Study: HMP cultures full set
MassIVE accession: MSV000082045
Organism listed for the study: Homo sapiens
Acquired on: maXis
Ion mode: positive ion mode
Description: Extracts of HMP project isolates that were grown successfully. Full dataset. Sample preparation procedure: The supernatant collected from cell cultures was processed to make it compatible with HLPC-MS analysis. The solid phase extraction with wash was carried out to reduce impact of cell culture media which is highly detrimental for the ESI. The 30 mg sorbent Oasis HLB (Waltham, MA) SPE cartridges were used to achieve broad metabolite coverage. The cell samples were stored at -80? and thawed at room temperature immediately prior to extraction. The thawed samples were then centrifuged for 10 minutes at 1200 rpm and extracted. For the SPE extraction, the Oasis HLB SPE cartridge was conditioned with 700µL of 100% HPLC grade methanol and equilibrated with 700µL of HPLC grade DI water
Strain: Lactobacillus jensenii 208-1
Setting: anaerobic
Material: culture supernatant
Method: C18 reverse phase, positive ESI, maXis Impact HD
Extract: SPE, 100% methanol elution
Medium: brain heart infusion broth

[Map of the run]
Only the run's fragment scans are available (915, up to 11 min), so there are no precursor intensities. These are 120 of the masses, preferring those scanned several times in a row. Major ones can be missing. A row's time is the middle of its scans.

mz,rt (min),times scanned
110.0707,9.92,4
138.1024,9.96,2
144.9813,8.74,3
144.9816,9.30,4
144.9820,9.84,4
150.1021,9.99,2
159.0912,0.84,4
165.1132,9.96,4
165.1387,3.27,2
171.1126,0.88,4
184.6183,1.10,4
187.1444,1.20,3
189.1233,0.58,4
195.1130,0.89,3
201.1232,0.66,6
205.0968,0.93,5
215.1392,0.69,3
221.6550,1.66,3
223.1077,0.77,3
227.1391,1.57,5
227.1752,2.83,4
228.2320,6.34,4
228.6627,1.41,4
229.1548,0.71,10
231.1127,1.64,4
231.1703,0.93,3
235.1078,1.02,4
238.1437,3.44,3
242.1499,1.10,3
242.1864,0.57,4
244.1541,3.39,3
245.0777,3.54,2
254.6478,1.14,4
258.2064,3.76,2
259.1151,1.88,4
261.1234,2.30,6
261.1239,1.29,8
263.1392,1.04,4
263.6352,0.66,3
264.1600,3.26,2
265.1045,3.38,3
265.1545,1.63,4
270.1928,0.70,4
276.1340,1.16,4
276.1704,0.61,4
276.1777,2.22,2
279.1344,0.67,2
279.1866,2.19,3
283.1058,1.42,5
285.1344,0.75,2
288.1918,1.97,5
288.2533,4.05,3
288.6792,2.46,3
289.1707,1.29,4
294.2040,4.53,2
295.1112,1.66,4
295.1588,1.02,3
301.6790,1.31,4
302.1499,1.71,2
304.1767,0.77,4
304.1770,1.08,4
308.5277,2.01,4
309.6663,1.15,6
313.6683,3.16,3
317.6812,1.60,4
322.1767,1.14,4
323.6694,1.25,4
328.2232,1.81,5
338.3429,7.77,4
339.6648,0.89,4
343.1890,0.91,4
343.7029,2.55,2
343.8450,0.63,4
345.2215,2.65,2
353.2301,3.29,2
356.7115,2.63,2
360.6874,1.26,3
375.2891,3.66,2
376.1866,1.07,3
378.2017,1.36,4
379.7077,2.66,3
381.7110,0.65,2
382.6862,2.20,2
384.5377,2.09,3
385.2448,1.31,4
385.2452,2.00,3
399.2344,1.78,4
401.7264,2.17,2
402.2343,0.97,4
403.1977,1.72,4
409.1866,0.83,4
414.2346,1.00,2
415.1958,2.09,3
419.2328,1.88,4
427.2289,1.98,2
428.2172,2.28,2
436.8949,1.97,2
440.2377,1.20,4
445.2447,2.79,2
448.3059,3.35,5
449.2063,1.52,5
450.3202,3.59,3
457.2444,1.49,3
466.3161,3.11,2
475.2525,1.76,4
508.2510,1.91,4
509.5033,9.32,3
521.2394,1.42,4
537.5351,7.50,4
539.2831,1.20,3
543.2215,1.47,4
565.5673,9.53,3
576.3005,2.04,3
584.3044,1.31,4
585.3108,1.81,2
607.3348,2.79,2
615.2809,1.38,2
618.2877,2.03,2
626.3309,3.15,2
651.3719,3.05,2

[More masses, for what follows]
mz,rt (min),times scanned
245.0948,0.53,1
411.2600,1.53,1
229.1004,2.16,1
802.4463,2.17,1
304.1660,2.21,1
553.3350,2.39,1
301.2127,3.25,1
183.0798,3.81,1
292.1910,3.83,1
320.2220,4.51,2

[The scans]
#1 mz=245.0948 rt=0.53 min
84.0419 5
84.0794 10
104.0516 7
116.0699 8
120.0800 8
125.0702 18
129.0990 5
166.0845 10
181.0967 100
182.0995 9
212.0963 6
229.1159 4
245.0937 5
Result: Tentatively Cyclo(L-Pro-OMet), C[S+]([O-])CCC1NC(=O)C2CCCN2C1=O or a related isomer (C10H16N2O3S, [M+H]+). (p = 0.55). Likely class: Carboxylic acids and derivatives.
Peak assignments:
104.0516 C4H10NS+ (C6H7NO3 lost)
116.0699 C5H10NO2+ (C5H7NOS lost)
125.0702 C6H9N2O+ (C4H8O2S lost)
181.0967 C9H13N2O2+ (CH4OS lost)
245.0937 C10H17N2O3S+ precursor

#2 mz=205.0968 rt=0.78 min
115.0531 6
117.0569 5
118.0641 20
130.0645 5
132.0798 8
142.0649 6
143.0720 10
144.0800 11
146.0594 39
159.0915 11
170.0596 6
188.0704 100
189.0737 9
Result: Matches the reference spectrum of Tryptophan. Formula C11H12N2O2, ion [M+H]+, structure NC(Cc1c[nH]c2ccccc12)C(=O)O. Could also be O=C(O)CNCc1c[nH]c2ccccc12.
Peak assignments:
115.0531 C9H7+ (C2H6N2O2 lost)
118.0641 C8H8N+ (C3H5NO2 lost)
130.0645 C9H8N+ (C2H5NO2 lost)
132.0798 C9H10N+ (C2H3NO2 lost)
142.0649 C10H8N+ (CH5NO2 lost)
143.0720 C10H9N+•
144.0800 C10H10N+ (CH3NO2 lost)
146.0594 C9H8NO+ (C2H5NO lost)
159.0915 C10H11N2+ (CH2O2 lost)
170.0596 C11H8NO+ (H2O + NH3 lost)
188.0704 C11H10NO2+ (NH3 lost)

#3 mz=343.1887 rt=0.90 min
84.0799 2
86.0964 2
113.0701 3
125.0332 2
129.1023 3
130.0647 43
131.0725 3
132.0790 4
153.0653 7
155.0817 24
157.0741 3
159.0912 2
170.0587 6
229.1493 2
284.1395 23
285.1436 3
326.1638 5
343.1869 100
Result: Tentatively NC(N)=NCCCC1NC(=O)C(Cc2c[nH]c3ccccc23)NC1=O or a related isomer (C17H22N6O2, [M+H]+). (p = 0.52). Likely class: Indoles and derivatives.
Peak assignments:
84.0799 C5H10N+
86.0964 C5H12N+
113.0701 C5H9N2O+
125.0332 C5H5N2O2+
129.1023 C6H13N2O+
130.0647 C9H8N+
153.0653 C7H9N2O2+ (C10H14N4 lost)
155.0817 C7H11N2O2+ (C10H12N4 lost)
159.0912 C10H11N2+ (C7H12N4O2 lost)
170.0587 C11H8NO+ (C6H15N5O lost)
343.1869 C17H23N6O2+ precursor

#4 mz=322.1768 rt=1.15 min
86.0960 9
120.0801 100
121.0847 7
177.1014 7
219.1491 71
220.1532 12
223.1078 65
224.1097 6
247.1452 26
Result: Likely Val-Phe-Gly, CC(C)C(N)C(=O)NC(Cc1ccccc1)C(=O)NCC(=O)O or a close isomer (C16H23N3O4, [M+H]+). (p = 0.78).
Peak assignments:
86.0960 C5H12N+
177.1014 C10H13N2O+ (C6H11NO3 lost)
219.1491 C13H19N2O+ (C3H5NO3 lost)

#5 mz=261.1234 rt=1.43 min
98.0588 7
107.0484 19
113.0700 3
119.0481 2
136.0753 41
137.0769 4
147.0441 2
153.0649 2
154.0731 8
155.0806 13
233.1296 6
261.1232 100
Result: [M+H]+ of C14H16N2O3. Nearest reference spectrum cyclo(tyrosyl-prolyl), O=C1C(Cc2ccc(O)cc2)N=C(O)C2CCCN12; the fit is partial, so an isomer is as likely. Belongs to Organic acids and derivatives > Carboxylic acids and derivatives.
Peak assignments:
98.0588 C5H8NO+ (C9H9NO2 lost)
107.0484 C7H7O+ (C7H10N2O2 lost)
113.0700 C5H9N2O+ (C9H8O2 lost)
119.0481 C8H7O+ (C6H10N2O2 lost)
136.0753 C8H10NO+ (C6H7NO2 lost)
147.0441 C9H7O2+ (C5H10N2O lost)
153.0649 C7H9N2O2+ (C7H8O lost)
154.0731 C7H10N2O2+•
155.0806 C7H11N2O2+ (C7H6O lost)
261.1232 C14H17N2O3+ precursor

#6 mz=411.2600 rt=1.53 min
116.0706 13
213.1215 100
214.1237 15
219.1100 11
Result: Likely CC(C)C(N)C(=O)NC(C(=O)N1CCCC1C(=O)N1CCCC1C(=O)O)C(C)C or a close isomer (C20H34N4O5, [M+H]+). (p = 0.74).
Peak assignments:
116.0706 C5H10NO2+
213.1215 C10H17N2O3+ (C10H18N2O2 lost)

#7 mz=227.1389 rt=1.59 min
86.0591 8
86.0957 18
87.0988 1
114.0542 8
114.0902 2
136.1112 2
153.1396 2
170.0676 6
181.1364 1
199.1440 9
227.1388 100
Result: Tentative: cyclo(L-Leu-L-4-Hyp) (C11H18N2O3, [M+H]+), CC(C)CC1NC(=O)C2CC(O)CN2C1=O, or a close isomer. Compound class: Organic acids and derivatives / Carboxylic acids and derivatives.
Peak assignments:
86.0591 C4H8NO+ (C7H11NO2 lost)
86.0957 C5H12N+ (C6H7NO3 lost)
114.0542 C5H8NO2+ (C6H11NO lost)
114.0902 C6H12NO+ (C5H7NO2 lost)
136.1112 C9H14N+ (C2H5NO3 lost)
199.1440 C10H19N2O2+ (CO lost)
227.1388 C11H19N2O3+ precursor

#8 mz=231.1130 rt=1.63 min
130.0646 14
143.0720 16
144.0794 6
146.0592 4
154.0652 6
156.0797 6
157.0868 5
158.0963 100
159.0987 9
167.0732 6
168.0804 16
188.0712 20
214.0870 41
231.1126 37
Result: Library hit: Tetrahydroharman-3-carboxylic acid; C13H14N2O2; [M+H]+; CC1NC(C(=O)O)Cc2c1[nH]c1ccccc21. Regioisomers cannot be ruled out by MS2. Compound class: Alkaloids and derivatives > Harmala alkaloids.
Peak assignments:
130.0646 C9H8N+ indolylmethyl (quinolinium)
143.0720 C10H9N+•
144.0794 C10H10N+ (C3H5NO2 lost)
146.0592 C9H8NO+ (C4H7NO lost)
154.0652 C11H8N+ (C2H7NO2 lost)
156.0797 C11H10N+ (C2H5NO2 lost)
158.0963 C11H12N+ (C2H3NO2 lost)
168.0804 C12H10N+ (CH5NO2 lost)
231.1126 C13H15N2O2+ precursor

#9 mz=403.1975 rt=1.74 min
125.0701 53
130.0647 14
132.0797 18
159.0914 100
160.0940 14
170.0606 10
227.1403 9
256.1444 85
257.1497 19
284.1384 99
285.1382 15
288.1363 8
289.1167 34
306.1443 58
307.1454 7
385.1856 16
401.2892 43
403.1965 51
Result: Tentatively CC(O)C(NC(=O)C(Cc1c[nH]c2ccccc12)NC(=O)C1CCCN1)C(=O)O or a related isomer (C20H26N4O5, [M+H]+). (p = 0.66). Likely class: Carboxylic acids and derivatives.
Peak assignments:
125.0701 C6H9N2O+
130.0647 C9H8N+
132.0797 C9H10N+
159.0914 C10H11N2+
284.1384 C16H18N3O2+ (C4H9NO3 lost)
289.1167 C15H17N2O4+ (C5H10N2O lost)
306.1443 C15H20N3O4+ (C5H7NO lost)
385.1856 C20H25N4O4+ (H2O lost)
403.1965 C20H27N4O5+ precursor

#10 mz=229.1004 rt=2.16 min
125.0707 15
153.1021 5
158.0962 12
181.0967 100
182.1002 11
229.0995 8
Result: Tentatively cyclo(methionylpropyl), CSCCC1NC(=O)C2CCCN2C1=O or a related isomer (C10H16N2O2S, [M+H]+). (p = 0.58). Likely class: Carboxylic acids and derivatives. This scan alone may not settle the call.
Peak assignments:
125.0707 C6H9N2O+ (C4H8OS lost)
153.1021 C8H13N2O+ (C2H4OS lost)
181.0967 C9H13N2O2+ (CH4S lost)
229.0995 C10H17N2O2S+ precursor

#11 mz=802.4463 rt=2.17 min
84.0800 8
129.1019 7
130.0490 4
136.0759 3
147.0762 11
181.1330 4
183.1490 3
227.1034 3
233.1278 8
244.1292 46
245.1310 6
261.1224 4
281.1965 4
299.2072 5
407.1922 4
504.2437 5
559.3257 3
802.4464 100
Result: Tentatively CC(NC(=O)C(N)CCCCN)C(=O)NC(C(=O)N1CCCC1C(=O)NC(Cc1ccc(O)cc1)C(=O)N1CCCC1C(=O)NC(CCC(N)=O)C(=O)O)C(C)C or a related isomer (C38H59N9O10, [M+H]+). (p = 0.55). Likely class: Carboxylic acids and derivatives.
Peak assignments:
84.0800 C5H10N+
129.1019 C6H13N2O+
130.0490 C5H8NO3+
136.0759 C8H10NO+
147.0762 C5H11N2O3+
181.1330 C10H17N2O+
183.1490 C10H19N2O+
227.1034 C11H11N6+
233.1278 C13H17N2O2+
244.1292 C11H14N7+
261.1224 C14H17N2O3+
281.1965 C14H25N4O2+
299.2072 C14H27N4O3+
504.2437 C24H34N5O7+
802.4464 C38H60N9O10+ precursor

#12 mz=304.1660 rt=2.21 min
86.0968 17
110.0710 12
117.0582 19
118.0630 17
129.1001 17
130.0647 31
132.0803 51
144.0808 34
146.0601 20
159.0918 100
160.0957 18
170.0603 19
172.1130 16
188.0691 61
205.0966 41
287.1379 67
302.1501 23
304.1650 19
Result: Tentatively tryptophylvaline, CC(C)C(NC(=O)C(N)Cc1c[nH]c2ccccc12)C(=O)O or a related isomer (C16H21N3O3, [M+H]+). (p = 0.55). Likely class: Carboxylic acids and derivatives.
Peak assignments:
86.0968 C5H12N+
110.0710 C5H8N3+ (C11H14O3 lost)
130.0647 C9H8N+ (C7H14N2O3 lost)
132.0803 C9H10N+ (C7H12N2O3 lost)
144.0808 C10H10N+ (C6H12N2O3 lost)
146.0601 C9H8NO+ (C7H14N2O2 lost)
159.0918 C10H11N2+ (C6H11NO3 lost)
170.0603 C11H8NO+ (C5H14N2O2 lost)
188.0691 C11H10NO2+ (C5H12N2O lost)
205.0966 C11H13N2O2+ (C5H9NO lost)
287.1379 C16H19N2O3+ (NH3 lost)
304.1650 C16H22N3O3+ precursor

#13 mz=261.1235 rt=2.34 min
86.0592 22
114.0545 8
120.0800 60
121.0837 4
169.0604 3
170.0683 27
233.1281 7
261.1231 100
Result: Formula C14H16N2O3, ion [M+H]+. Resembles cyclo(Phe-4-Hyp) (O=C1NC(Cc2ccccc2)C(=O)N2CC(O)CC12) but not peak for peak; possibly an isomer. Compound class: Carboxylic acids and derivatives.
Peak assignments:
114.0545 C5H8NO2+ (C9H9NO lost)
170.0683 C7H10N2O3+•
233.1281 C13H17N2O2+ (CO lost)
261.1231 C14H17N2O3+ precursor

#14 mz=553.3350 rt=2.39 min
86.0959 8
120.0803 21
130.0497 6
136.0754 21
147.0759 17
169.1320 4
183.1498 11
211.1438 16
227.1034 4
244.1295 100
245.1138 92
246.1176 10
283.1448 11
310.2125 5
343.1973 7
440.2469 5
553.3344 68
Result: Tentatively CC(C)CC(N)C(=O)N1CCCC1C(=O)NC(C(=O)N1CCCC1C(=O)NC(CCC(N)=O)C(=O)O)C(C)C or a related isomer (C26H44N6O7, [M+H]+). (p = 0.58).
Peak assignments:
86.0959 C5H12N+
130.0497 C5H8NO3+
136.0754 C8H10NO+
147.0759 C5H11N2O3+
169.1320 C9H17N2O+
211.1438 C11H19N2O2+
227.1034 C11H11N6+
245.1138 C11H13N6O+
440.2469 C20H34N5O6+ (C6H11NO lost)
553.3344 C26H45N6O7+ precursor

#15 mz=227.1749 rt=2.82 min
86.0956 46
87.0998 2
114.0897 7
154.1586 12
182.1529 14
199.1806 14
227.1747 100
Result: Tentatively Cyclo(L-leucyl-leucyl), CC(C)CC1NC(=O)C(CC(C)C)NC1=O or a related isomer (C12H22N2O2, [M+H]+). (p = 0.51).
Peak assignments:
86.0956 C5H12N+ (C7H11NO2 lost)
154.1586 C10H20N+ (C2H3NO2 lost)
182.1529 C11H20NO+ (CH3NO lost)
199.1806 C11H23N2O+ (CO lost)
227.1747 C12H23N2O2+ precursor

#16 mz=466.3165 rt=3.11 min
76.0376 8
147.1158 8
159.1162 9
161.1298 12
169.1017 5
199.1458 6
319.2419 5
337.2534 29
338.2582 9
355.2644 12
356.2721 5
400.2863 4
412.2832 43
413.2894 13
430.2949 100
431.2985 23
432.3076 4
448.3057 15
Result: C26H43NO6, [M+H]+: glycohyocholic acid or an isomer (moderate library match). CC(CCC(=O)NCC(=O)O)C1CCC2C3C(O)C(O)C4CC(O)CCC4(C)C3CCC12C Ambiguous: glycocholic acid (CC(CCC(=O)NCC(=O)O)C1CCC2C3C(O)CC4CC(O)CCC4(C)C3CC(O)C12C) fits too.
Peak assignments:
319.2419 C24H31+
412.2832 C26H38NO3+ (3 H2O lost)
430.2949 C26H40NO4+ (2 H2O lost)
448.3057 C26H42NO5+ (H2O lost)

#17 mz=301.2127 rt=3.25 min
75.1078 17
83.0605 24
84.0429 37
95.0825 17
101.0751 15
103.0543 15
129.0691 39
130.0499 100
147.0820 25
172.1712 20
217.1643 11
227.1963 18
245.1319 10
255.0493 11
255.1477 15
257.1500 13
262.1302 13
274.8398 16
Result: Likely Gln-C10:0, CCCCCCCCCC(=O)NC(CCC(N)=O)C(=O)O or a close isomer (C15H28N2O4, [M+H]+).

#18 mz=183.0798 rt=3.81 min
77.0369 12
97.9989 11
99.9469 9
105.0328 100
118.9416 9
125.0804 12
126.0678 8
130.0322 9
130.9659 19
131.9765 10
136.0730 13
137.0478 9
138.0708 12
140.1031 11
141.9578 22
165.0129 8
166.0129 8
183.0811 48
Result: Tentatively Benzophenone, O=C(c1ccccc1)c1ccccc1 or a related isomer (C13H10O, [M+H]+).

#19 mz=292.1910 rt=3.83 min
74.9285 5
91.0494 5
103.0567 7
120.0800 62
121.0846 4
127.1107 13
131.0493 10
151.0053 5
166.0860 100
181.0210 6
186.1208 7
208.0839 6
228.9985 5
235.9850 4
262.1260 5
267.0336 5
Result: Tentatively Phe-C8:0, CCCCCCCC(=O)NC(Cc1ccccc1)C(=O)O or a related isomer (C17H25NO3, [M+H]+). This scan alone may not settle the call. (p = 0.67).
Ranked candidates for C17H25NO3 [M+H]+:
Phe-C8:0, CCCCCCCC(=O)NC(Cc1ccccc1)C(=O)O, p=0.47
something else, p=0.53
Peak assignments:
127.1107 C8H15O+ (C9H11NO2 lost)
131.0493 C9H7O+ (C8H19NO2 lost)
166.0860 C9H12NO2+ (C8H14O lost)

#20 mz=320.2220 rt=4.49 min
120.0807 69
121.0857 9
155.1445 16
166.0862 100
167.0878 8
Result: Putatively Phe-C10:0 (C19H29NO3, [M+H]+): c1ccccc1CC(NC(=O)CCCCCCCCC)C(=O)O.
Peak assignments:
166.0862 C9H12NO2+ (*NC(Cc1ccccc1)C(=O)O)

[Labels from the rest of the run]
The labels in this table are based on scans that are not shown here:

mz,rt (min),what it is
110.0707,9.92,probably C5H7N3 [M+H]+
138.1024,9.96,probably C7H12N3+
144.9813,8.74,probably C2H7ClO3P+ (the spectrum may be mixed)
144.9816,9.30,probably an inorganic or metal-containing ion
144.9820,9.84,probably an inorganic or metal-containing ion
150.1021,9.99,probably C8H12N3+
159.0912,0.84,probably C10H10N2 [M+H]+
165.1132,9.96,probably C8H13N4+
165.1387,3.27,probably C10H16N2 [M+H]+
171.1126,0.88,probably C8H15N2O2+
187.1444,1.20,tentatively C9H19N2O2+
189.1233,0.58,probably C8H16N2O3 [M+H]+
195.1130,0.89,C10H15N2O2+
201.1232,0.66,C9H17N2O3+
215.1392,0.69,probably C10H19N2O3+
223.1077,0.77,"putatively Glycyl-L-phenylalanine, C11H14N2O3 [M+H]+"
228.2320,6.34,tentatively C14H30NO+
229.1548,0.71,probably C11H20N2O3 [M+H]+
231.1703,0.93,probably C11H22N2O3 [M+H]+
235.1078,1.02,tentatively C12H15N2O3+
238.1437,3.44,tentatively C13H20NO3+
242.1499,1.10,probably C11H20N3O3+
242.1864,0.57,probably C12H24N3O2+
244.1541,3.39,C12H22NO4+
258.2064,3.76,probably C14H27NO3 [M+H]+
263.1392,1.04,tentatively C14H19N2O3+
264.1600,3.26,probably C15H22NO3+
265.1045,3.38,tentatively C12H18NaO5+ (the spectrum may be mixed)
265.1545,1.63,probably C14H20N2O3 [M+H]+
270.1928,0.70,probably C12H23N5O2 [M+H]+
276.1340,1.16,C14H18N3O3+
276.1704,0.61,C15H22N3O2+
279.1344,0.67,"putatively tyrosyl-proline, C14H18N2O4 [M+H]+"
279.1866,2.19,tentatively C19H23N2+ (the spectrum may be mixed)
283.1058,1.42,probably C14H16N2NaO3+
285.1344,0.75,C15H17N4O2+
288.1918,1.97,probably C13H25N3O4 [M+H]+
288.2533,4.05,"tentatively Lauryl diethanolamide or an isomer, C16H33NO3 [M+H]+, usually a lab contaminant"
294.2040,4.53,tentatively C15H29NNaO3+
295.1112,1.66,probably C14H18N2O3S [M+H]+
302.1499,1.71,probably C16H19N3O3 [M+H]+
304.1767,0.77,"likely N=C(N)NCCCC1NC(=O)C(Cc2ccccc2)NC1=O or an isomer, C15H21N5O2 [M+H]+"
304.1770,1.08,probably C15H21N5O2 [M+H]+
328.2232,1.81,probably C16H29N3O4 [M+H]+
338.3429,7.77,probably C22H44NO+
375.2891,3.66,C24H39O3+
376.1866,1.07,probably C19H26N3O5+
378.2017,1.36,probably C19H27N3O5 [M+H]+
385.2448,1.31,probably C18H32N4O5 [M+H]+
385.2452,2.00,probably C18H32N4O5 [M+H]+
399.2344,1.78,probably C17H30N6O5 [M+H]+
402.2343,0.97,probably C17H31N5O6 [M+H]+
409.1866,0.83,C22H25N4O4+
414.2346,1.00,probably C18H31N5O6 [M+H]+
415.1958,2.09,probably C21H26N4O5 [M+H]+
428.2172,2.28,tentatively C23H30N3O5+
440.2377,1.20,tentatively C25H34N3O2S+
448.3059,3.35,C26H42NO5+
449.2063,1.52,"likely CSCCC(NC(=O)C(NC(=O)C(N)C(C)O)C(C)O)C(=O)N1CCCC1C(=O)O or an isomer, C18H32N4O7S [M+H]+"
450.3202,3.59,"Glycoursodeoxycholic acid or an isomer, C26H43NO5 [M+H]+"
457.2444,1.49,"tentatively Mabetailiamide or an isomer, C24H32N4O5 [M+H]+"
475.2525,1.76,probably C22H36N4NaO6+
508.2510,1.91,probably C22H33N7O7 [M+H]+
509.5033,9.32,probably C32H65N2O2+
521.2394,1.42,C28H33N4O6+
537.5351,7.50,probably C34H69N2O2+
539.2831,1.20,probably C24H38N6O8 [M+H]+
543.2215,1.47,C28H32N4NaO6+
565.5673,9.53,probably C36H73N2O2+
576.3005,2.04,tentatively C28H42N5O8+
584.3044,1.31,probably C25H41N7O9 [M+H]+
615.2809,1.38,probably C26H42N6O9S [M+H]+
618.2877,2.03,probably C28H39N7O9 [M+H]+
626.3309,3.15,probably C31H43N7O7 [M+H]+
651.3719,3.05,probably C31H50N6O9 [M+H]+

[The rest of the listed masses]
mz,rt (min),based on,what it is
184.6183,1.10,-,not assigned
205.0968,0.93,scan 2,"putatively Tryptophan or an isomer, C11H12N2O2 [M+H]+"
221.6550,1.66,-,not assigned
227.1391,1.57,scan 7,"tentatively cyclo(L-Leu-L-4-Hyp) or an isomer, C11H18N2O3 [M+H]+"
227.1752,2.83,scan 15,"tentatively Cyclo(L-leucyl-leucyl) or an isomer, C12H22N2O2 [M+H]+"
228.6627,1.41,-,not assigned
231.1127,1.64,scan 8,"putatively Tetrahydroharman-3-carboxylic acid, C13H14N2O2 [M+H]+"
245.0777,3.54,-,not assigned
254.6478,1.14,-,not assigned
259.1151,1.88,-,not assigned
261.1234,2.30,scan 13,"tentatively cyclo(Phe-4-Hyp) or an isomer, C14H16N2O3 [M+H]+"
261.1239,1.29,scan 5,"tentatively cyclo(tyrosyl-prolyl) or an isomer, C14H16N2O3 [M+H]+"
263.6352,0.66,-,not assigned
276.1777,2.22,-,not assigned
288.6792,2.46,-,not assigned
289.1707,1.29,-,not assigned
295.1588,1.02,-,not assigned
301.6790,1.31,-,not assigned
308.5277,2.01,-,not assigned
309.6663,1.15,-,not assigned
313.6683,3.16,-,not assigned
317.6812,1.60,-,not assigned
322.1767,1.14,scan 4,"likely Val-Phe-Gly or an isomer, C16H23N3O4 [M+H]+"
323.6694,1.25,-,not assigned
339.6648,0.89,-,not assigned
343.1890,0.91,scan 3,"tentatively NC(N)=NCCCC1NC(=O)C(Cc2c[nH]c3ccccc23)NC1=O or an isomer, C17H22N6O2 [M+H]+"
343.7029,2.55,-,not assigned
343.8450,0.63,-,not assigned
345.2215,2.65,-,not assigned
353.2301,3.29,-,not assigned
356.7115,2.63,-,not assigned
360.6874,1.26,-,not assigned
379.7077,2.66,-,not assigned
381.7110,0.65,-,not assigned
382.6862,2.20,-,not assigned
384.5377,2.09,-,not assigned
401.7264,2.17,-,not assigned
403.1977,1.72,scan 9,"tentatively CC(O)C(NC(=O)C(Cc1c[nH]c2ccccc12)NC(=O)C1CCCN1)C(=O)O or an isomer, C20H26N4O5 [M+H]+"
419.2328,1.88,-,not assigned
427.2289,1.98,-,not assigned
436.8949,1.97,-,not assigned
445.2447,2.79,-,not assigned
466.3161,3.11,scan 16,"tentatively glycohyocholic acid or an isomer, C26H43NO6 [M+H]+"
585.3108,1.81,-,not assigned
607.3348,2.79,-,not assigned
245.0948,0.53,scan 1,"tentatively Cyclo(L-Pro-OMet) or an isomer, C10H16N2O3S [M+H]+"
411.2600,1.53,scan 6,"likely CC(C)C(N)C(=O)NC(C(=O)N1CCCC1C(=O)N1CCCC1C(=O)O)C(C)C or an isomer, C20H34N4O5 [M+H]+"
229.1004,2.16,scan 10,"tentatively cyclo(methionylpropyl) or an isomer, C10H16N2O2S [M+H]+"
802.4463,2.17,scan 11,"tentatively CC(NC(=O)C(N)CCCCN)C(=O)NC(C(=O)N1CCCC1C(=O)NC(Cc1ccc(O)cc1)C(=O)N1CCCC1C(=O)NC(CCC(N)=O)C(=O)O)C(C)C or an isomer, C38H59N9O10 [M+H]+"
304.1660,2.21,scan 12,"tentatively tryptophylvaline or an isomer, C16H21N3O3 [M+H]+"
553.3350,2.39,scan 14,"tentatively CC(C)CC(N)C(=O)N1CCCC1C(=O)NC(C(=O)N1CCCC1C(=O)NC(CCC(N)=O)C(=O)O)C(C)C or an isomer, C26H44N6O7 [M+H]+"
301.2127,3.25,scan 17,"likely Gln-C10:0 or an isomer, C15H28N2O4 [M+H]+"
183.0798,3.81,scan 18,"tentatively Benzophenone or an isomer, C13H10O [M+H]+, usually a lab contaminant"
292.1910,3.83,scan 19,"tentatively Phe-C8:0 or an isomer, C17H25NO3 [M+H]+"
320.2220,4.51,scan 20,"putatively Phe-C10:0, C19H29NO3 [M+H]+"

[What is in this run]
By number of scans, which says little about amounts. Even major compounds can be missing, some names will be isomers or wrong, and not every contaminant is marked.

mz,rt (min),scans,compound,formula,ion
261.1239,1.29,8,tentatively cyclo(tyrosyl-prolyl) or an isomer,C14H16N2O3,[M+H]+
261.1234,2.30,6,tentatively cyclo(Phe-4-Hyp) or an isomer,C14H16N2O3,[M+H]+
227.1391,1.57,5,tentatively cyclo(L-Leu-L-4-Hyp) or an isomer,C11H18N2O3,[M+H]+
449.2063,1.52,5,likely CSCCC(NC(=O)C(NC(=O)C(N)C(C)O)C(C)O)C(=O)N1CCCC1C(=O)O or an isomer,C18H32N4O7S,[M+H]+
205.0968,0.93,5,putatively Tryptophan or an isomer,C11H12N2O2,[M+H]+
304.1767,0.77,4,likely N=C(N)NCCCC1NC(=O)C(Cc2ccccc2)NC1=O or an isomer,C15H21N5O2,[M+H]+
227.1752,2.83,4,tentatively Cyclo(L-leucyl-leucyl) or an isomer,C12H22N2O2,[M+H]+
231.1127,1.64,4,putatively Tetrahydroharman-3-carboxylic acid,C13H14N2O2,[M+H]+
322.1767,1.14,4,likely Val-Phe-Gly or an isomer,C16H23N3O4,[M+H]+
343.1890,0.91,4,tentatively NC(N)=NCCCC1NC(=O)C(Cc2c[nH]c3ccccc23)NC1=O or an isomer,C17H22N6O2,[M+H]+
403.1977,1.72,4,tentatively CC(O)C(NC(=O)C(Cc1c[nH]c2ccccc12)NC(=O)C1CCCN1)C(=O)O or an isomer,C20H26N4O5,[M+H]+
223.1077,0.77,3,putatively Glycyl-L-phenylalanine,C11H14N2O3,[M+H]+
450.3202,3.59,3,Glycoursodeoxycholic acid or an isomer,C26H43NO5,[M+H]+
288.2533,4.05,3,"tentatively Lauryl diethanolamide or an isomer, usually a lab contaminant",C16H33NO3,[M+H]+
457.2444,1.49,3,tentatively Mabetailiamide or an isomer,C24H32N4O5,[M+H]+
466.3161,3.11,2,tentatively glycohyocholic acid or an isomer,C26H43NO6,[M+H]+
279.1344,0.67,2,putatively tyrosyl-proline,C14H18N2O4,[M+H]+
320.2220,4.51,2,putatively Phe-C10:0,C19H29NO3,[M+H]+
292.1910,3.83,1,tentatively Phe-C8:0 or an isomer,C17H25NO3,[M+H]+
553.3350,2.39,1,tentatively CC(C)CC(N)C(=O)N1CCCC1C(=O)NC(C(=O)N1CCCC1C(=O)NC(CCC(N)=O)C(=O)O)C(C)C or an isomer,C26H44N6O7,[M+H]+
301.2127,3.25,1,likely Gln-C10:0 or an isomer,C15H28N2O4,[M+H]+
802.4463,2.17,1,tentatively CC(NC(=O)C(N)CCCCN)C(=O)NC(C(=O)N1CCCC1C(=O)NC(Cc1ccc(O)cc1)C(=O)N1CCCC1C(=O)NC(CCC(N)=O)C(=O)O)C(C)C or an isomer,C38H59N9O10,[M+H]+
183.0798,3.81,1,"tentatively Benzophenone or an isomer, usually a lab contaminant",C13H10O,[M+H]+
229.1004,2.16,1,tentatively cyclo(methionylpropyl) or an isomer,C10H16N2O2S,[M+H]+
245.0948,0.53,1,tentatively Cyclo(L-Pro-OMet) or an isomer,C10H16N2O3S,[M+H]+
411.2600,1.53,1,likely CC(C)C(N)C(=O)NC(C(=O)N1CCCC1C(=O)N1CCCC1C(=O)O)C(C)C or an isomer,C20H34N4O5,[M+H]+
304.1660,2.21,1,tentatively tryptophylvaline or an isomer,C16H21N3O3,[M+H]+